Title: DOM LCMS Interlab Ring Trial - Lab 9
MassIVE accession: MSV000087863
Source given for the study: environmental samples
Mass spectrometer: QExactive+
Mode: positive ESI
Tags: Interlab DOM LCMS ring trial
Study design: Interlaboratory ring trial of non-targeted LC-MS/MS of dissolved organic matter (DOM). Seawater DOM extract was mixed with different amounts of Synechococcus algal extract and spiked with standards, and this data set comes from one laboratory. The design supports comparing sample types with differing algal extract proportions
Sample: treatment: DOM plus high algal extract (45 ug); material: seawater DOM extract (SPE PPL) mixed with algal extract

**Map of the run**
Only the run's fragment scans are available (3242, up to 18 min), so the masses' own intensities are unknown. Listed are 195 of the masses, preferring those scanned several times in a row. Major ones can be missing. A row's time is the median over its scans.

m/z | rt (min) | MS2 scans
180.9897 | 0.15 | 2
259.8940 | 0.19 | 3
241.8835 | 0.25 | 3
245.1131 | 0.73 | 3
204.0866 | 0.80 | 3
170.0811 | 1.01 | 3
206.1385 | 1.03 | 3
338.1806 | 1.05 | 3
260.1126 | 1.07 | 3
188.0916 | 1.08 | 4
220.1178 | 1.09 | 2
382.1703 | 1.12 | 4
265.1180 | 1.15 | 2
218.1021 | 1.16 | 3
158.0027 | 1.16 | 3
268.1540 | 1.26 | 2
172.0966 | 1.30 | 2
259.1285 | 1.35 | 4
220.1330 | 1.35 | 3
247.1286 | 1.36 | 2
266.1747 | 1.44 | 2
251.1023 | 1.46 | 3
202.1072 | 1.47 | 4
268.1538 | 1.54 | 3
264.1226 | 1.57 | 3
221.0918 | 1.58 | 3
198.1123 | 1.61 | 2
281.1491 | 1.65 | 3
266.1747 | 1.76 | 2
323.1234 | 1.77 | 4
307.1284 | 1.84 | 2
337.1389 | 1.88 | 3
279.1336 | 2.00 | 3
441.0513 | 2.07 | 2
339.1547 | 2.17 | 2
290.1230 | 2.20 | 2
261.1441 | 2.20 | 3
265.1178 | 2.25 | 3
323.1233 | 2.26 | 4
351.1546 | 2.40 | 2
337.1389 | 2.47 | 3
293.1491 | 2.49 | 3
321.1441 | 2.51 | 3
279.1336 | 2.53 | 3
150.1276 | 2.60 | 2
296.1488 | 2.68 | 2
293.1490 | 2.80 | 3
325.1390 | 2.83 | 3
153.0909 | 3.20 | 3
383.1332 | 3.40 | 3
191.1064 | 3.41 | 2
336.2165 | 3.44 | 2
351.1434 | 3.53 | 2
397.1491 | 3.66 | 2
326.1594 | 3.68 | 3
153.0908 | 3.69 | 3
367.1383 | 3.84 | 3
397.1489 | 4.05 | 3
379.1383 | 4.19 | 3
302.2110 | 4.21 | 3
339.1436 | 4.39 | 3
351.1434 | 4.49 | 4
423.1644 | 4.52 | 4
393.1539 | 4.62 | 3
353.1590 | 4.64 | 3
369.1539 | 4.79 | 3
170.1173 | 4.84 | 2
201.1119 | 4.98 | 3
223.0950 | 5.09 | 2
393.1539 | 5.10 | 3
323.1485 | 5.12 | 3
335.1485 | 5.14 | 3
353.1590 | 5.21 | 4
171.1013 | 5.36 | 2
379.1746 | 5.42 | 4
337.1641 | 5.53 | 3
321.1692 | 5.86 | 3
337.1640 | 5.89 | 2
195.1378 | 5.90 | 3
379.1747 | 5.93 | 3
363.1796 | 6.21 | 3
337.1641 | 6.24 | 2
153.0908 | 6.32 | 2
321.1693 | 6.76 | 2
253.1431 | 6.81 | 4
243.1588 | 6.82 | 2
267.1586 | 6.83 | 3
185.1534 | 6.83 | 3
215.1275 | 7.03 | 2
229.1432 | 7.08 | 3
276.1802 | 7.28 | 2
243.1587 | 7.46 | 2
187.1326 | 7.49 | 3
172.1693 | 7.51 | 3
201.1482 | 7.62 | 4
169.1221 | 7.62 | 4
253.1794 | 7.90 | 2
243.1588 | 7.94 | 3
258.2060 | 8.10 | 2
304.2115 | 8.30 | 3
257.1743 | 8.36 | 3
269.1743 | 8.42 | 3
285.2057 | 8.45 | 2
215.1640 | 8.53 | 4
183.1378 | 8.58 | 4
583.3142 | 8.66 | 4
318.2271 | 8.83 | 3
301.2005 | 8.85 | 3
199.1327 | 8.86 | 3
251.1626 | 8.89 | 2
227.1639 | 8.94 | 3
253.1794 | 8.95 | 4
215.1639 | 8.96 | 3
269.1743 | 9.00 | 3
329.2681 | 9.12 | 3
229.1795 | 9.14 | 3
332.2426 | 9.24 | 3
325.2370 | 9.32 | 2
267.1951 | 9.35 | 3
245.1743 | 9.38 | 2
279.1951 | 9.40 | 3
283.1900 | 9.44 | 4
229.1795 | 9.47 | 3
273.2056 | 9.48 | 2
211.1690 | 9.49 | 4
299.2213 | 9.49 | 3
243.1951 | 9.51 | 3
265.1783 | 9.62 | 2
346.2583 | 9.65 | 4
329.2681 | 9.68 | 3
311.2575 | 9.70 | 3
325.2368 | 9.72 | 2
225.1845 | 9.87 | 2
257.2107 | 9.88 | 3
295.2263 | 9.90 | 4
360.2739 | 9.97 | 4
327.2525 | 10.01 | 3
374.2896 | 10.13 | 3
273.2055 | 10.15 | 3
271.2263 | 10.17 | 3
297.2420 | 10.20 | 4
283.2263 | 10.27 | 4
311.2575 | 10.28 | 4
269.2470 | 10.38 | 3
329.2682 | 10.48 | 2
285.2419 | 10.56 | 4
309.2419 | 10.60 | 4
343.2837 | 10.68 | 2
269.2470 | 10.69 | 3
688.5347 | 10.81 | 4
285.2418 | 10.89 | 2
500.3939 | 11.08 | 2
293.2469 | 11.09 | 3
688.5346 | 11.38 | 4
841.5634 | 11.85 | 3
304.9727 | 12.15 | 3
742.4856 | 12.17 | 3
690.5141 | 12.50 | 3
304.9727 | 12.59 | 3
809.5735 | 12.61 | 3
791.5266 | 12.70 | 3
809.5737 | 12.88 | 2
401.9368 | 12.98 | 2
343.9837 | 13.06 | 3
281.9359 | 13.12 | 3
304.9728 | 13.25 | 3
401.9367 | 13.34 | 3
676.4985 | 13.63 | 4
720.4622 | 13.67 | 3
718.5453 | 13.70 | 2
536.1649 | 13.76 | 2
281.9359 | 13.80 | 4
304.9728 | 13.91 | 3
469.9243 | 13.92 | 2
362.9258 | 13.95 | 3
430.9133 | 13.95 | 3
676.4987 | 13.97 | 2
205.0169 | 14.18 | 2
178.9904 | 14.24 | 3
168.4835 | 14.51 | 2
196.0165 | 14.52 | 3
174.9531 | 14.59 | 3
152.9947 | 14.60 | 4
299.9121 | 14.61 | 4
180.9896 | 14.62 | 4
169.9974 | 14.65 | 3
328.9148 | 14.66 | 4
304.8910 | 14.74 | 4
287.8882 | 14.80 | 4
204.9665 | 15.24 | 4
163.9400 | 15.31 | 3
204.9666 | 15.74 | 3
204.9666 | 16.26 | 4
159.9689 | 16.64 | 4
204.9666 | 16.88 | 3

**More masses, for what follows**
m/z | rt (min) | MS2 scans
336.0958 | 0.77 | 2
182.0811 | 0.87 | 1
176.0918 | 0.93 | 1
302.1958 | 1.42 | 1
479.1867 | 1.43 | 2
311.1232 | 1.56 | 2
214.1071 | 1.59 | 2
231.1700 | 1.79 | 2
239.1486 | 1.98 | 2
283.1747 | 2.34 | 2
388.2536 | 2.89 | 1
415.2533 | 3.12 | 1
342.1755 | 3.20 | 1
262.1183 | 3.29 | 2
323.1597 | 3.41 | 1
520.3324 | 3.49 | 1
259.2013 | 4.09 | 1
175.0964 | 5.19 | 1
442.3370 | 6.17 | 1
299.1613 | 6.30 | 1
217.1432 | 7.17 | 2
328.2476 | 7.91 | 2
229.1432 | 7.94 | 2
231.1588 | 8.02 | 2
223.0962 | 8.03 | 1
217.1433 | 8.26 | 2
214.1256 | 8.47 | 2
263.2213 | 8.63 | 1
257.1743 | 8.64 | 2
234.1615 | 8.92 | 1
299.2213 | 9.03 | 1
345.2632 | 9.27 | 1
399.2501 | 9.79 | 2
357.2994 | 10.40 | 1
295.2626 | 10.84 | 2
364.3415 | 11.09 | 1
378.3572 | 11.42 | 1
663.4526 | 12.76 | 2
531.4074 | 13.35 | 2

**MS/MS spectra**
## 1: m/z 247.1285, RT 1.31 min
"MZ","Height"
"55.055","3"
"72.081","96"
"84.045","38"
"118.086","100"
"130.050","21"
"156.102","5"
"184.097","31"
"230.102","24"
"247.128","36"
[M+H]+ of C10H18N2O5, probably gamma-glutamylvaline, CC(C)C(NC(=O)CCC(N)C(=O)O)C(=O)O. Likely class: Carboxylic acids and derivatives.
Peak assignments: 247.128 C10H19N2O5+ precursor | 230.102 C10H16NO5+ | 184.097 C9H14NO3+ | 156.102 C8H14NO2+ | 130.050 C5H8NO3+ from *C(=O)CCC(N)C(=O)O | 118.086 C5H12NO2+ from *NC(C(=O)O)C(C)C | 84.045 C4H6NO+ | 72.081 C4H10N+ valine immonium
Chance of each structure for C10H18N2O5 [M+H]+: gamma-glutamylvaline, CC(C)C(NC(=O)CCC(N)C(=O)O)C(=O)O (0.71) | 2-amino-5-[[(1S)-1-carboxybutyl]amino]-5-oxopentanoic acid, CCCC(NC(=O)CCC(N)C(=O)O)C(=O)O (0.04) | not listed (0.25)

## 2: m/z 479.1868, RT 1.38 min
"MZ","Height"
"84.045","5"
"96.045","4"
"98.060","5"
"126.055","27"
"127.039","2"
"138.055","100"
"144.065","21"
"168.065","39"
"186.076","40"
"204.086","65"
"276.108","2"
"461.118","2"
Likely (NAG)(NAM)-None, CC(=O)NC1C(OC2C(CO)OC(O)C(NC(C)=O)C2OC(C)C(=O)O)OC(CO)C(O)C1O or a close isomer (C19H32N2O13, [M+H-H2O]+).
Peak assignments: 204.086 C8H14NO5+ | 186.076 C8H12NO4+ | 168.065 C8H10NO3+ | 144.065 C6H10NO3+ | 138.055 C7H8NO2+ | 126.055 C6H8NO2+ | 98.060 C5H8NO+ | 84.045 C4H6NO+
Chance of each structure: (NAG)(NAM)-None, CC(=O)NC1C(OC2C(CO)OC(O)C(NC(C)=O)C2OC(C)C(=O)O)OC(CO)C(O)C1O as [M+H-H2O]+ (0.43) | (NAG)(anNAM)-None, CC(=O)NC1C(OC2C3COC(O3)C(NC(C)=O)C2OC(C)C(=O)O)OC(CO)C(O)C1O as [M+H]+ (0.07) | beta-MurNAc-(1->4)-GlcpNAc, CC(=O)NC1C(O)OC(CO)C(OC2OC(CO)C(O)C(OC(C)C(=O)O)C2NC(C)=O)C1O as [M+H-H2O]+ (0.07) | CC(=O)NC1C(OC(=O)C(C)OC2C(O)C(CO)OC(O)C2NC(C)=O)OC(CO)C(O)C1O as [M+H-H2O]+ (0.03) | not listed (0.40)

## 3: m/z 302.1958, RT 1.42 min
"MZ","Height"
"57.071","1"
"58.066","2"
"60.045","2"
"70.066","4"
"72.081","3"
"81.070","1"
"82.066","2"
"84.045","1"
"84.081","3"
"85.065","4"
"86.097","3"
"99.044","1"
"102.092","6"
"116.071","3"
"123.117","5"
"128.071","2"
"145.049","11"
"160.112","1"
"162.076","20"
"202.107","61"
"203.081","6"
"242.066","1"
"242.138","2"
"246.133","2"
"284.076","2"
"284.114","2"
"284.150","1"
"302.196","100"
[M+H]+ of C15H27NO5, probably CC1(C)CC(O)CC(C)(C)N1CCOC(=O)CCC(=O)O.
Peak assignments: 302.196 C15H28NO5+ precursor | 202.107 C9H16NO4+ | 162.076 C6H12NO4+ | 145.049 C6H9O4+ from *CCOC(=O)CCC(=O)O | 123.117 C9H15+ | 116.071 C5H10NO2+ | 102.092 C5H12NO+ | 86.097 C5H12N+ | 85.065 C5H9O+ | 84.081 C5H10N+ tetrahydropyridinium (piperidine type) | 72.081 C4H10N+ | 70.066 C4H8N+
Chance of each structure for C15H27NO5 [M+H]+: CC1(C)CC(O)CC(C)(C)N1CCOC(=O)CCC(=O)O (0.71) | not listed (0.29)

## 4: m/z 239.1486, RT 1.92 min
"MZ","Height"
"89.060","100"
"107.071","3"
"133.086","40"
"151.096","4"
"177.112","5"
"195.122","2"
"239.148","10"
[M+H]+ of C10H22O6, probably pentaethylene glycol, OCCOCCOCCOCCOCCO.
Peak assignments: 239.148 C10H23O6+ precursor | 177.112 C8H17O4+ from *CCOCCOCCOCCO | 133.086 C6H13O3+ from *CCOCCOCCO | 89.060 C4H9O2+ from *CCOCCO
Chance of each structure for C10H22O6 [M+H]+: pentaethylene glycol, OCCOCCOCCOCCOCCO (0.90) | not listed (0.10)

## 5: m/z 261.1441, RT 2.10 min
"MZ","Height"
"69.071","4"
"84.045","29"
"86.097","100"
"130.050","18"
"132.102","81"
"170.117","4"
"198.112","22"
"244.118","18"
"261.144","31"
Putatively gamma-Glutamylleucine (C11H20N2O5, [M+H]+): CC(C)CC(NC(=O)CCC(N)C(=O)O)C(=O)O No standard was run, so an isomer is possible. (Carboxylic acids and derivatives).
Peak assignments: 261.144 C11H21N2O5+ precursor | 244.118 C11H18NO5+ | 198.112 C10H16NO3+ | 170.117 C9H16NO2+ | 132.102 C6H14NO2+ | 130.050 C5H8NO3+ | 86.097 C5H12N+ | 84.045 C4H6NO+

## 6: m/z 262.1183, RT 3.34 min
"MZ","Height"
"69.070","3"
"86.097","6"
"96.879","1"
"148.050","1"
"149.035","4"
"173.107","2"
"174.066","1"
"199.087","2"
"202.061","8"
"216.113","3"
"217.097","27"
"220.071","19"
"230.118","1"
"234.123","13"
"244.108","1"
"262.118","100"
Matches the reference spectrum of Imazapyr. Formula C13H15N3O3, ion [M+H]+, structure c1(C2=NC(C)(C(C)C)C(=O)N2)ncccc1C(=O)O.
Peak assignments: 262.118 C13H16N3O3+ precursor | 244.108 C13H14N3O2+ | 234.123 C12H16N3O2+ | 220.071 C10H10N3O3+ | 217.097 C12H13N2O2+ | 216.113 C12H14N3O+ | 202.061 C10H8N3O2+ | 199.087 C12H11N2O+ | 174.066 C9H8N3O+ | 173.107 C11H13N2+ | 149.035 C7H5N2O2+ | 148.050 C7H6N3O+ | 86.097 C5H12N+ | 69.070 C5H9+

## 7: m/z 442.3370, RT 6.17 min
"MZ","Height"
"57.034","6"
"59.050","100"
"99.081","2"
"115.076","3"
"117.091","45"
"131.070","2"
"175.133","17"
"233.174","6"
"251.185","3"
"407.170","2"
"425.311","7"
[M+NH4]+ of C21H44O8, probably PPG (7), CC(O)COC(C)COC(C)COC(C)COC(C)COC(C)COC(C)CO.
Peak assignments: 233.174 C12H25O4+ | 175.133 C9H19O3+ | 117.091 C6H13O2+ | 59.050 C3H7O+ | 57.034 C3H5O+
Chance of each structure for C21H44O8 [M+NH4]+: PPG (7), CC(O)COC(C)COC(C)COC(C)COC(C)COC(C)COC(C)CO (0.86) | CC(O)COCC(C)OCC(C)OCC(C)OCC(C)OCC(C)OCC(C)O (0.03) | not listed (0.11)

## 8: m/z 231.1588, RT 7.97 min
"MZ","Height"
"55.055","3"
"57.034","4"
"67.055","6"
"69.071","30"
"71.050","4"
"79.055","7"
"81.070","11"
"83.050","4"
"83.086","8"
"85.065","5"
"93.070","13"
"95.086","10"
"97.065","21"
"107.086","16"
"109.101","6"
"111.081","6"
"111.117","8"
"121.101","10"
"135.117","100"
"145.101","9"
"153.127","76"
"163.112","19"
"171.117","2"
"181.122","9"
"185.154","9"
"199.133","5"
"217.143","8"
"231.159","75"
[M+H]+ of C12H22O4; a weak lead is 11-methoxy-11-oxoundecanoic acid, COC(=O)CCCCCCCCCC(=O)O or something close to it.
Peak assignments: 231.159 C12H23O4+ precursor | 217.143 C11H21O4+ | 199.133 C11H19O3+ | 185.154 C11H21O2+ | 181.122 C11H17O2+ | 163.112 C11H15O+ | 153.127 C10H17O+ | 145.101 C11H13+ | 135.117 C10H15+ | 121.101 C9H13+ | 111.117 C8H15+ | 111.081 C7H11O+ | 109.101 C8H13+ | 107.086 C8H11+ | 97.065 C6H9O+ | 95.086 C7H11+ | 93.070 C7H9+ | 85.065 C5H9O+ | 83.086 C6H11+ | 81.070 C6H9+ | 79.055 C6H7+ | 71.050 C4H7O+ | 69.071 C5H9+ | 67.055 C5H7+ | 57.034 C3H5O+
Chance of each structure for C12H22O4 [M+H]+: 11-methoxy-11-oxoundecanoic acid, COC(=O)CCCCCCCCCC(=O)O (0.12) | Dodecanedioic acid, O=C(O)CCCCCCCCCCC(=O)O (0.12) | not listed (0.76)

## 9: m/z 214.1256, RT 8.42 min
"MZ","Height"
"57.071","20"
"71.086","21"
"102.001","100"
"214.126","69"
C11H19NOS, seen as [M+H]+; assigned to Octhilinone, CCCCCCCCn1sccc1=O.
Peak assignments: 214.126 C11H20NOS+ precursor | 102.001 C3H4NOS+ | 71.086 C5H11+ from *CCCCC | 57.071 C4H9+ from *CCCC
Chance of each structure for C11H19NOS [M+H]+: Octhilinone, CCCCCCCCn1sccc1=O (0.97) | not listed (0.03)

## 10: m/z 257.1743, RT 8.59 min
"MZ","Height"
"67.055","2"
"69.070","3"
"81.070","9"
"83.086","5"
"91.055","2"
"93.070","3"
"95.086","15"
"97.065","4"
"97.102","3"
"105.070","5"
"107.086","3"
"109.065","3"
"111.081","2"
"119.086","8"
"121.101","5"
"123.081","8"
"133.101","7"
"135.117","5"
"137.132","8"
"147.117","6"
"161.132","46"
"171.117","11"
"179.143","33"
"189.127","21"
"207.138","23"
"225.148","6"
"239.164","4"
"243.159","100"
A weak lead: FA 13:2;O2 methyl ester, C14H24O4, [M+H]+.
Peak assignments: 243.159 C13H23O4+ | 225.148 C13H21O3+ | 207.138 C13H19O2+ | 189.127 C13H17O+ | 179.143 C12H19O+ | 171.117 C13H15+ | 161.132 C12H17+ | 147.117 C11H15+ | 137.132 C10H17+ | 135.117 C10H15+ | 133.101 C10H13+ | 123.081 C8H11O+ | 121.101 C9H13+ | 119.086 C9H11+ | 105.070 C8H9+ | 95.086 C7H11+ | 83.086 C6H11+ | 81.070 C6H9+

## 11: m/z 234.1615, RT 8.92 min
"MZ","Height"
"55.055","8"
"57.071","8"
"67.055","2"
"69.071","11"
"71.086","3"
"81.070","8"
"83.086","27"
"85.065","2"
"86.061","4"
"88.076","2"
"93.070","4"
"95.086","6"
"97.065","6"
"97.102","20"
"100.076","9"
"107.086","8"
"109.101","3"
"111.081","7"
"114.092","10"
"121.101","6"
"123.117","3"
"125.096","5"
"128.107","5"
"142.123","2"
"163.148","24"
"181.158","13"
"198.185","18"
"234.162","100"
[M+H]+ of C12H24ClNO; a weak lead is 12-chlorododecanamide, NC(=O)CCCCCCCCCCCCl or something close to it.
Peak assignments: 234.162 C12H25ClNO+ precursor | 198.185 C12H24NO+ | 142.123 C8H16NO+ | 128.107 C7H14NO+ | 125.096 C8H13O+ | 123.117 C9H15+ | 121.101 C9H13+ | 114.092 C6H12NO+ | 111.081 C7H11O+ | 109.101 C8H13+ | 107.086 C8H11+ | 100.076 C5H10NO+ | 97.102 C7H13+ | 97.065 C6H9O+ | 95.086 C7H11+ | 93.070 C7H9+ | 88.076 C4H10NO+ | 86.061 C4H8NO+ | 85.065 C5H9O+ | 83.086 C6H11+ | 81.070 C6H9+ | 71.086 C5H11+ | 69.071 C5H9+ | 67.055 C5H7+ | 57.071 C4H9+ | 55.055 C4H7+

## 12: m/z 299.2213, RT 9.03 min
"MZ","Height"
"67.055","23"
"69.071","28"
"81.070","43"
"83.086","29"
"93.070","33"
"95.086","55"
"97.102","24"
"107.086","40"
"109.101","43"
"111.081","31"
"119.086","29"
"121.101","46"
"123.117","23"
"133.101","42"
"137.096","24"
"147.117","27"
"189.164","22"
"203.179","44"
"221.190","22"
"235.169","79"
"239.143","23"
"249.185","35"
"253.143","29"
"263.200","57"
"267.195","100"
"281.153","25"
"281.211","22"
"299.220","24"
A weak lead: FA 16:2;O2 methyl ester, C17H30O4, [M+H]+.
Peak assignments: 299.220 C17H31O4+ precursor | 281.211 C17H29O3+ | 267.195 C16H27O3+ | 263.200 C17H27O2+ | 249.185 C16H25O2+ | 235.169 C15H23O2+ | 221.190 C15H25O+ | 203.179 C15H23+ | 189.164 C14H21+ | 147.117 C11H15+ | 137.096 C9H13O+ | 133.101 C10H13+ | 123.117 C9H15+ | 121.101 C9H13+ | 119.086 C9H11+ | 111.081 C7H11O+ | 109.101 C8H13+ | 107.086 C8H11+ | 97.102 C7H13+ | 95.086 C7H11+ | 93.070 C7H9+ | 83.086 C6H11+ | 81.070 C6H9+ | 69.071 C5H9+ | 67.055 C5H7+

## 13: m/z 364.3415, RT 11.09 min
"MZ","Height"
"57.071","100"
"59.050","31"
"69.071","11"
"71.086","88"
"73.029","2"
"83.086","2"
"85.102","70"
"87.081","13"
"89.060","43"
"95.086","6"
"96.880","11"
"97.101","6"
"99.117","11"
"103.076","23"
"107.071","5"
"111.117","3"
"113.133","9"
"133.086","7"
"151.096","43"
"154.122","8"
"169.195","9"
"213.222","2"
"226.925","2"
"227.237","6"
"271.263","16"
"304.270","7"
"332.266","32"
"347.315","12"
[M+NH4]+ of C20H42O4; a weak lead is 2-[2-(2-tetradecoxyethoxy)ethoxy]ethanol, CCCCCCCCCCCCCCOCCOCCOCCO or something close to it. Likely class: Organooxygen compounds.
Peak assignments: 271.263 C17H35O2+ | 169.195 C12H25+ | 154.122 C9H16NO+ | 151.096 C6H15O4+ | 113.133 C8H17+ | 107.071 C4H11O3+ | 103.076 C5H11O2+ | 99.117 C7H15+ | 97.101 C7H13+ | 95.086 C7H11+ | 87.081 C5H11O+ | 85.102 C6H13+ | 71.086 C5H11+ | 69.071 C5H9+ | 59.050 C3H7O+ | 57.071 C4H9+

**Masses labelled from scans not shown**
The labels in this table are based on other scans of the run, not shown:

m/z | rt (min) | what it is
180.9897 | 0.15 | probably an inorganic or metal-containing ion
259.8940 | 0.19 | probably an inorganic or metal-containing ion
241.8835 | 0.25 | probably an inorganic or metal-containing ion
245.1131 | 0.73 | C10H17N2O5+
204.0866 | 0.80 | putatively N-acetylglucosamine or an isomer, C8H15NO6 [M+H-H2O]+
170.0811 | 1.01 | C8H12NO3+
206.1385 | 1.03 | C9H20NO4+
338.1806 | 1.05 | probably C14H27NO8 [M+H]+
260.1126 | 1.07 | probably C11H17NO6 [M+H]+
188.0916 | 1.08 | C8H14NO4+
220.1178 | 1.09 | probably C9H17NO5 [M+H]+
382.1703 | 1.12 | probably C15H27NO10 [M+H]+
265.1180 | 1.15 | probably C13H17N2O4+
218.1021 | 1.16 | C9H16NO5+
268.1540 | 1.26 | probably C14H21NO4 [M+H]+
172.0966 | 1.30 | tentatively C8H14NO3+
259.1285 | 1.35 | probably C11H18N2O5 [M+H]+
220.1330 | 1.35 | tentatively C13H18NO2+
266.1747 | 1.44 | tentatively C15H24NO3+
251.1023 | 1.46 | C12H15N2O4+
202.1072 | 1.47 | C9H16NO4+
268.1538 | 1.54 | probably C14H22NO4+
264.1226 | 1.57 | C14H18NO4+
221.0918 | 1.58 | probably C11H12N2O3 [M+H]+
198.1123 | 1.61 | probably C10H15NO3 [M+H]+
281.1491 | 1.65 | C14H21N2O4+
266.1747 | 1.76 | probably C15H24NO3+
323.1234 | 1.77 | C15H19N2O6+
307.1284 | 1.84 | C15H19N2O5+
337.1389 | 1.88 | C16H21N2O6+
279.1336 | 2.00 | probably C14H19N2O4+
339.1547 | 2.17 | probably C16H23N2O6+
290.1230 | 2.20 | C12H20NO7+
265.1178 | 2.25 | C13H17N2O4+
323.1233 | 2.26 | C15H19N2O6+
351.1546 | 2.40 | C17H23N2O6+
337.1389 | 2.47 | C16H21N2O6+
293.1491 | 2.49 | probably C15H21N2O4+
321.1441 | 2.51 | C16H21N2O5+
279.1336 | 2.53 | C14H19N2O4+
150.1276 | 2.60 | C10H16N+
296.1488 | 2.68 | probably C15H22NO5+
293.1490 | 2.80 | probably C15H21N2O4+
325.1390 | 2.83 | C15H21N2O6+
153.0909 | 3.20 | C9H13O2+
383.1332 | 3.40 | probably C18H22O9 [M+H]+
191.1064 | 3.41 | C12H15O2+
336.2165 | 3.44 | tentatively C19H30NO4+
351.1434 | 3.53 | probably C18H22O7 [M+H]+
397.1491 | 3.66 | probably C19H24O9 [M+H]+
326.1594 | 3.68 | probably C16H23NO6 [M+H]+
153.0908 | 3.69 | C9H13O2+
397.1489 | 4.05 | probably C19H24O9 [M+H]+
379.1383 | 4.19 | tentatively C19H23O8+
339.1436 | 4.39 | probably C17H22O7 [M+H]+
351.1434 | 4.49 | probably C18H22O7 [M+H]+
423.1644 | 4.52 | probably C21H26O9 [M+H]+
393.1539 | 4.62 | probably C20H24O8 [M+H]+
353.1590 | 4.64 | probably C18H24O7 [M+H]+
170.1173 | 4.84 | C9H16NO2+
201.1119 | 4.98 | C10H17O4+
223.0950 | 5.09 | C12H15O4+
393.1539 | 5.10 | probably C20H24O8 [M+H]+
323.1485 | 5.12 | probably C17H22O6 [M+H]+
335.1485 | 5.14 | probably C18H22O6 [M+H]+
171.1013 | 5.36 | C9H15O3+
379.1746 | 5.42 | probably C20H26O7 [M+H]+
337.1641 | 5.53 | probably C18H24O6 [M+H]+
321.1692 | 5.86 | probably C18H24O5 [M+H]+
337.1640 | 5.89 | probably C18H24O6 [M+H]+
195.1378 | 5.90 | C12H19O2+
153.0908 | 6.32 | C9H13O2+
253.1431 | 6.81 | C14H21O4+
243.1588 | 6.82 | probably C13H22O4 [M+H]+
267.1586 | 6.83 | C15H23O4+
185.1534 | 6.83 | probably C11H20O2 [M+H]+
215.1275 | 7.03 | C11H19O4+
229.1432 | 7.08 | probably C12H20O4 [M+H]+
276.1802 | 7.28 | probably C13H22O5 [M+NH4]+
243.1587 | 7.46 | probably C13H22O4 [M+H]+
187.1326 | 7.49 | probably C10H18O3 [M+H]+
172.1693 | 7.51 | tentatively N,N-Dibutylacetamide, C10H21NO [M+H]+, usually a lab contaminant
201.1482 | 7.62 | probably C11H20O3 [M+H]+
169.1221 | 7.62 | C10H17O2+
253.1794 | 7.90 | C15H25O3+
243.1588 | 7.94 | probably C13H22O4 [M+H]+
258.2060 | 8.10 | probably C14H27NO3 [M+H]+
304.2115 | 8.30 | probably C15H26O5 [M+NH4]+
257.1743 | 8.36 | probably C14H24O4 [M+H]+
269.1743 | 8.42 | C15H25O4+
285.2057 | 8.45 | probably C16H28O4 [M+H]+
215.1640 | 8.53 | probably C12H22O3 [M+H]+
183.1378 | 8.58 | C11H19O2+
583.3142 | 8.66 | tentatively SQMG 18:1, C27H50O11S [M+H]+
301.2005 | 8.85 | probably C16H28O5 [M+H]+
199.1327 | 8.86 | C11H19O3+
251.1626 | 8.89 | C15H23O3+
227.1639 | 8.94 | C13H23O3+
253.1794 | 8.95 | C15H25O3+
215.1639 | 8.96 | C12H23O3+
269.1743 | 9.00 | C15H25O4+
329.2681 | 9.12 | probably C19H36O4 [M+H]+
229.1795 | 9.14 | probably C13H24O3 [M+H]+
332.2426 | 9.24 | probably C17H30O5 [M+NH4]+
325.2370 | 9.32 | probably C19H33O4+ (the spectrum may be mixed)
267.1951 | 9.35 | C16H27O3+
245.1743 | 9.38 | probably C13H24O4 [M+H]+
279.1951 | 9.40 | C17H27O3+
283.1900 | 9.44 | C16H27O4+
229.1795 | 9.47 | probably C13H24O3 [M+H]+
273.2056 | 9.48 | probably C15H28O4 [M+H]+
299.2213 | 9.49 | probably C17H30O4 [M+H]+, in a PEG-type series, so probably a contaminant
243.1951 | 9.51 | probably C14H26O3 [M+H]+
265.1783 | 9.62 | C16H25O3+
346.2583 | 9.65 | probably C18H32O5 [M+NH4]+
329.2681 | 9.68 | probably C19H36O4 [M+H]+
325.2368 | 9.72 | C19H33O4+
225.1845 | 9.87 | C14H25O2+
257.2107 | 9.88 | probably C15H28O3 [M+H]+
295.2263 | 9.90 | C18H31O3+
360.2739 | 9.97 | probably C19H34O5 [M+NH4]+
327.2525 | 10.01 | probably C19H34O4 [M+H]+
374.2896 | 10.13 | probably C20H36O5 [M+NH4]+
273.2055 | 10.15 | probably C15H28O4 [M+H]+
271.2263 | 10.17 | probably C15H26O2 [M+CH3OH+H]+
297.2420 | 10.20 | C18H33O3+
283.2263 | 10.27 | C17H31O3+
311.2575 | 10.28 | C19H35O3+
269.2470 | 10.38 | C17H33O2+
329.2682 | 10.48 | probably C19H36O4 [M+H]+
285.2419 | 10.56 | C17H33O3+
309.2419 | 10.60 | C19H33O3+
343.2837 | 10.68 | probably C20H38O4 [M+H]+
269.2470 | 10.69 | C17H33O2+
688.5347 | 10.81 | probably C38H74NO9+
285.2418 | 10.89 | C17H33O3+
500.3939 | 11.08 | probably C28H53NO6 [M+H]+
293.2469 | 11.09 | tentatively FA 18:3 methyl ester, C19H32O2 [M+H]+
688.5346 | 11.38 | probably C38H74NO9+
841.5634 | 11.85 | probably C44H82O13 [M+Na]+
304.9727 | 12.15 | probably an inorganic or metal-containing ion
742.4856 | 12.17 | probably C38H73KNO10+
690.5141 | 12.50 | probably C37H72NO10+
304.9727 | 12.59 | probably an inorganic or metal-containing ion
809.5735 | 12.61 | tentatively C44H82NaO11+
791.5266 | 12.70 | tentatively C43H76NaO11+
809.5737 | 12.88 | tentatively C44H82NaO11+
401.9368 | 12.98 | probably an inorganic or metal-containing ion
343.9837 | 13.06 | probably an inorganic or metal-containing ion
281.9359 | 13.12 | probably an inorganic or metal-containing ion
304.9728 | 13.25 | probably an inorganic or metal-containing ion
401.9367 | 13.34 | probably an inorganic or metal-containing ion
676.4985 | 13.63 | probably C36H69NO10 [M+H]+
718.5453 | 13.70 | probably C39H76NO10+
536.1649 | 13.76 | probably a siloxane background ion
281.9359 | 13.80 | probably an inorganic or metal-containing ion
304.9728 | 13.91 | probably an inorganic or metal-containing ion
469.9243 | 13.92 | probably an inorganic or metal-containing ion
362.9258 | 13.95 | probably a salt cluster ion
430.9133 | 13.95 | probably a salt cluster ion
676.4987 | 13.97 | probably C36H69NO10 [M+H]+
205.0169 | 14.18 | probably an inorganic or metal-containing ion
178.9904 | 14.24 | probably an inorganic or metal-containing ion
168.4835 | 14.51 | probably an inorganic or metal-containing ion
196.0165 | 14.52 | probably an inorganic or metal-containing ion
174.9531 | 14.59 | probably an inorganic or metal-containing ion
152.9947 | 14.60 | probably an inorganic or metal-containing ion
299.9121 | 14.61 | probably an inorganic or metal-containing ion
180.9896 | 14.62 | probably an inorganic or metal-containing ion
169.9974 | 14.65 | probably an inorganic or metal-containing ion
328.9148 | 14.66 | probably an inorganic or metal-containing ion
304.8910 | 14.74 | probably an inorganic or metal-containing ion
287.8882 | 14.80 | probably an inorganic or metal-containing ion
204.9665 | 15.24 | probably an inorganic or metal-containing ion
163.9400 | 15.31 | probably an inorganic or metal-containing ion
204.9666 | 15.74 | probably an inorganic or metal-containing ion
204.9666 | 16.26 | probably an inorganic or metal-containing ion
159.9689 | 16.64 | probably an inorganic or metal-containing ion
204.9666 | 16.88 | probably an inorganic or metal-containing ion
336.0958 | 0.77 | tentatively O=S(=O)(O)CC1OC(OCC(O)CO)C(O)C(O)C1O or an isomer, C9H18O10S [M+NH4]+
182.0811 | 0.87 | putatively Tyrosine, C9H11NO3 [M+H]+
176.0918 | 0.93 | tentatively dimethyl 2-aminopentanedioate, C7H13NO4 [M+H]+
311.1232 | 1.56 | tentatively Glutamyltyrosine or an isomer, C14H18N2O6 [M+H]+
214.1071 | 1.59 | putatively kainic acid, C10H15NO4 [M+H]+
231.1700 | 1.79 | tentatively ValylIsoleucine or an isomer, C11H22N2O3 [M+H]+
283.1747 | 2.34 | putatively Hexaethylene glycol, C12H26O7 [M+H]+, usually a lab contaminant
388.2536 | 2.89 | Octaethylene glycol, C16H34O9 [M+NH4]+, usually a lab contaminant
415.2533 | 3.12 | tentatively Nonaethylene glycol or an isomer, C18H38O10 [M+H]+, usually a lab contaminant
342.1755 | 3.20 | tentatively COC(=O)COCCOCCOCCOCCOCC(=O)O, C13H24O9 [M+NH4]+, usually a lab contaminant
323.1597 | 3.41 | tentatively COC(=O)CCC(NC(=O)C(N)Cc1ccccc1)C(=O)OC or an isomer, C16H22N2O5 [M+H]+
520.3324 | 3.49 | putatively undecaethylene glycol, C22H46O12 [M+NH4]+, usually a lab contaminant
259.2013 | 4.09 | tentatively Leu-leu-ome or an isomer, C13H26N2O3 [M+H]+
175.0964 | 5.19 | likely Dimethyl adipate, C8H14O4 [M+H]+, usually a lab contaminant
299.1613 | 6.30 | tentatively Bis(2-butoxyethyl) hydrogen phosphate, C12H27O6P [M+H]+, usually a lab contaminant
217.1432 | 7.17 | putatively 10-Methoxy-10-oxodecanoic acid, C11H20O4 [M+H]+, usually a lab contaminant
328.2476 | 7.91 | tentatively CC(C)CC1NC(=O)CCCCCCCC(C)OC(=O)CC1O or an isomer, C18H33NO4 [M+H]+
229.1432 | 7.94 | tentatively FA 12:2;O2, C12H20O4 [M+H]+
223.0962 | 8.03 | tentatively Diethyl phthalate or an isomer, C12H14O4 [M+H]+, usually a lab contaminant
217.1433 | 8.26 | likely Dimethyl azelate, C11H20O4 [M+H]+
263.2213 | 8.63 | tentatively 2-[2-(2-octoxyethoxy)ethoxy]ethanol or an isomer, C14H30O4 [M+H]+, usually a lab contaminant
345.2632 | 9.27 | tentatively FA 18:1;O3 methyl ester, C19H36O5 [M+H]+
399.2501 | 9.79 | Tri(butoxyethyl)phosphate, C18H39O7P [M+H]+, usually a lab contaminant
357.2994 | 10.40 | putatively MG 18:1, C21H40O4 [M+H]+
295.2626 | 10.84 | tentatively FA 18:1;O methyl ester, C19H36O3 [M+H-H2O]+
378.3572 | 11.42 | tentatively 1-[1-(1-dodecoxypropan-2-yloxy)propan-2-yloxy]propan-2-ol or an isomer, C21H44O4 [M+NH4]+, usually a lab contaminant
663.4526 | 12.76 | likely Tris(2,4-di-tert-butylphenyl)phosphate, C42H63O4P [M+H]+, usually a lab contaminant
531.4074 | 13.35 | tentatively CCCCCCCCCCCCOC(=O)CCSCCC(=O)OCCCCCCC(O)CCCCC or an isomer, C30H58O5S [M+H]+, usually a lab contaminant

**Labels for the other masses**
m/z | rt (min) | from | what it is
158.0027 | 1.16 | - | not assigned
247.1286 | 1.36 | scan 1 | likely gamma-glutamylvaline, C10H18N2O5 [M+H]+
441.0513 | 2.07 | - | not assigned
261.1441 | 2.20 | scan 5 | putatively gamma-Glutamylleucine or an isomer, C11H20N2O5 [M+H]+
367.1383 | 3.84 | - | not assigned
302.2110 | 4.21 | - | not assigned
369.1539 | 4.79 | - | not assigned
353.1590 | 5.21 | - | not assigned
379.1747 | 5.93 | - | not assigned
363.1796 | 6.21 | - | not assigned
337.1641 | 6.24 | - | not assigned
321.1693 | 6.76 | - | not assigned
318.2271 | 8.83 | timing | probably [M+NH4]+ of the molecule that gives 301.2005 (C16H28O5)
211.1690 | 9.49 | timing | probably [M+H-H2O]+ of the molecule that gives 229.1795 (C13H24O3)
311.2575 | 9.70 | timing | probably [M+H-H2O]+ of the molecule that gives 329.2681 (C19H36O4)
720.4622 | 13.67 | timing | probably [M+2Na-H]+ of the molecule that gives 676.4985 (C36H69NO10)
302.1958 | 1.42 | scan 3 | likely CC1(C)CC(O)CC(C)(C)N1CCOC(=O)CCC(=O)O, C15H27NO5 [M+H]+, usually a lab contaminant
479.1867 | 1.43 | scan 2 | likely (NAG)(NAM)-None or an isomer, C19H32N2O13 [M+H-H2O]+
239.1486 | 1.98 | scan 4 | likely pentaethylene glycol, C10H22O6 [M+H]+, usually a lab contaminant
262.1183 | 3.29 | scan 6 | putatively Imazapyr, C13H15N3O3 [M+H]+
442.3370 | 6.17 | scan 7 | likely PPG (7), C21H44O8 [M+NH4]+, usually a lab contaminant
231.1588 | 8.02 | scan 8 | tentatively 11-methoxy-11-oxoundecanoic acid or an isomer, C12H22O4 [M+H]+
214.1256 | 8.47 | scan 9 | Octhilinone, C11H19NOS [M+H]+, usually a lab contaminant
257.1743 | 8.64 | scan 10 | tentatively FA 13:2;O2 methyl ester, C14H24O4 [M+H]+
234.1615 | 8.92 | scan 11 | tentatively 12-chlorododecanamide or an isomer, C12H24ClNO [M+H]+
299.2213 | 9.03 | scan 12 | tentatively FA 16:2;O2 methyl ester, C17H30O4 [M+H]+, though it lies in a PEG-type series
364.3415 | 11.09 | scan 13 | tentatively 2-[2-(2-tetradecoxyethoxy)ethoxy]ethanol or an isomer, C20H42O4 [M+NH4]+, usually a lab contaminant

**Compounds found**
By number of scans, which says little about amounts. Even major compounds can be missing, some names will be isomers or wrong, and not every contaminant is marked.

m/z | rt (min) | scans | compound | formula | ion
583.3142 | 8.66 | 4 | tentatively SQMG 18:1 | C27H50O11S | [M+H]+
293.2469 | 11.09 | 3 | tentatively FA 18:3 methyl ester | C19H32O2 | [M+H]+
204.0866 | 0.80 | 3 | putatively N-acetylglucosamine or an isomer | C8H15NO6 | [M+H-H2O]+
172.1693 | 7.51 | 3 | tentatively N,N-Dibutylacetamide, usually a lab contaminant | C10H21NO | [M+H]+
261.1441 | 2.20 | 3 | putatively gamma-Glutamylleucine or an isomer | C11H20N2O5 | [M+H]+
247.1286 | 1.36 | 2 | likely gamma-glutamylvaline | C10H18N2O5 | [M+H]+
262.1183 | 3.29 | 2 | putatively Imazapyr | C13H15N3O3 | [M+H]+
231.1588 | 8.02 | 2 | tentatively 11-methoxy-11-oxoundecanoic acid or an isomer | C12H22O4 | [M+H]+
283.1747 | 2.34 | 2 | putatively Hexaethylene glycol, usually a lab contaminant | C12H26O7 | [M+H]+
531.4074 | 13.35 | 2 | tentatively CCCCCCCCCCCCOC(=O)CCSCCC(=O)OCCCCCCC(O)CCCCC or an isomer, usually a lab contaminant | C30H58O5S | [M+H]+
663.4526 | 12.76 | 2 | likely Tris(2,4-di-tert-butylphenyl)phosphate, usually a lab contaminant | C42H63O4P | [M+H]+
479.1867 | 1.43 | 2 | likely (NAG)(NAM)-None or an isomer | C19H32N2O13 | [M+H-H2O]+
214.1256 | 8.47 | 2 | Octhilinone, usually a lab contaminant | C11H19NOS | [M+H]+
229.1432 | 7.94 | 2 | tentatively FA 12:2;O2 | C12H20O4 | [M+H]+
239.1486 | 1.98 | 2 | likely pentaethylene glycol, usually a lab contaminant | C10H22O6 | [M+H]+
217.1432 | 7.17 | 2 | putatively 10-Methoxy-10-oxodecanoic acid, usually a lab contaminant | C11H20O4 | [M+H]+
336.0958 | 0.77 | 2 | tentatively O=S(=O)(O)CC1OC(OCC(O)CO)C(O)C(O)C1O or an isomer | C9H18O10S | [M+NH4]+
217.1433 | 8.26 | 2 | likely Dimethyl azelate | C11H20O4 | [M+H]+
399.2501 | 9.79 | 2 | Tri(butoxyethyl)phosphate, usually a lab contaminant | C18H39O7P | [M+H]+
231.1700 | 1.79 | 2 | tentatively ValylIsoleucine or an isomer | C11H22N2O3 | [M+H]+
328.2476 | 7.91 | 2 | tentatively CC(C)CC1NC(=O)CCCCCCCC(C)OC(=O)CC1O or an isomer | C18H33NO4 | [M+H]+
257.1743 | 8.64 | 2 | tentatively FA 13:2;O2 methyl ester | C14H24O4 | [M+H]+
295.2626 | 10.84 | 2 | tentatively FA 18:1;O methyl ester | C19H36O3 | [M+H-H2O]+
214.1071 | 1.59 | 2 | putatively kainic acid | C10H15NO4 | [M+H]+
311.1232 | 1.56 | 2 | tentatively Glutamyltyrosine or an isomer | C14H18N2O6 | [M+H]+
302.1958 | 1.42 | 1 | likely CC1(C)CC(O)CC(C)(C)N1CCOC(=O)CCC(=O)O, usually a lab contaminant | C15H27NO5 | [M+H]+
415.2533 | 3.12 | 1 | tentatively Nonaethylene glycol or an isomer, usually a lab contaminant | C18H38O10 | [M+H]+
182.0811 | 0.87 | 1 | putatively Tyrosine | C9H11NO3 | [M+H]+
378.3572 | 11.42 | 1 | tentatively 1-[1-(1-dodecoxypropan-2-yloxy)propan-2-yloxy]propan-2-ol or an isomer, usually a lab contaminant | C21H44O4 | [M+NH4]+
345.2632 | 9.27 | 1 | tentatively FA 18:1;O3 methyl ester | C19H36O5 | [M+H]+
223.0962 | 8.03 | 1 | tentatively Diethyl phthalate or an isomer, usually a lab contaminant | C12H14O4 | [M+H]+
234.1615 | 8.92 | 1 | tentatively 12-chlorododecanamide or an isomer | C12H24ClNO | [M+H]+
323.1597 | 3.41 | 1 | tentatively COC(=O)CCC(NC(=O)C(N)Cc1ccccc1)C(=O)OC or an isomer | C16H22N2O5 | [M+H]+
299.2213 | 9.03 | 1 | tentatively FA 16:2;O2 methyl ester | C17H30O4 | [M+H]+
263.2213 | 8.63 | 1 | tentatively 2-[2-(2-octoxyethoxy)ethoxy]ethanol or an isomer, usually a lab contaminant | C14H30O4 | [M+H]+
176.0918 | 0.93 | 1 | tentatively dimethyl 2-aminopentanedioate | C7H13NO4 | [M+H]+
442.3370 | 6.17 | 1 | likely PPG (7), usually a lab contaminant | C21H44O8 | [M+NH4]+
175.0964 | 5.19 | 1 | likely Dimethyl adipate, usually a lab contaminant | C8H14O4 | [M+H]+
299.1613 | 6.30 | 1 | tentatively Bis(2-butoxyethyl) hydrogen phosphate, usually a lab contaminant | C12H27O6P | [M+H]+
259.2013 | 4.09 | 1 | tentatively Leu-leu-ome or an isomer | C13H26N2O3 | [M+H]+
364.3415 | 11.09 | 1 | tentatively 2-[2-(2-tetradecoxyethoxy)ethoxy]ethanol or an isomer, usually a lab contaminant | C20H42O4 | [M+NH4]+
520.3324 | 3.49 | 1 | putatively undecaethylene glycol, usually a lab contaminant | C22H46O12 | [M+NH4]+
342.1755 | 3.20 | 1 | tentatively COC(=O)COCCOCCOCCOCCOCC(=O)O, usually a lab contaminant | C13H24O9 | [M+NH4]+
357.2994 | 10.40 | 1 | putatively MG 18:1 | C21H40O4 | [M+H]+
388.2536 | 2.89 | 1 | Octaethylene glycol, usually a lab contaminant | C16H34O9 | [M+NH4]+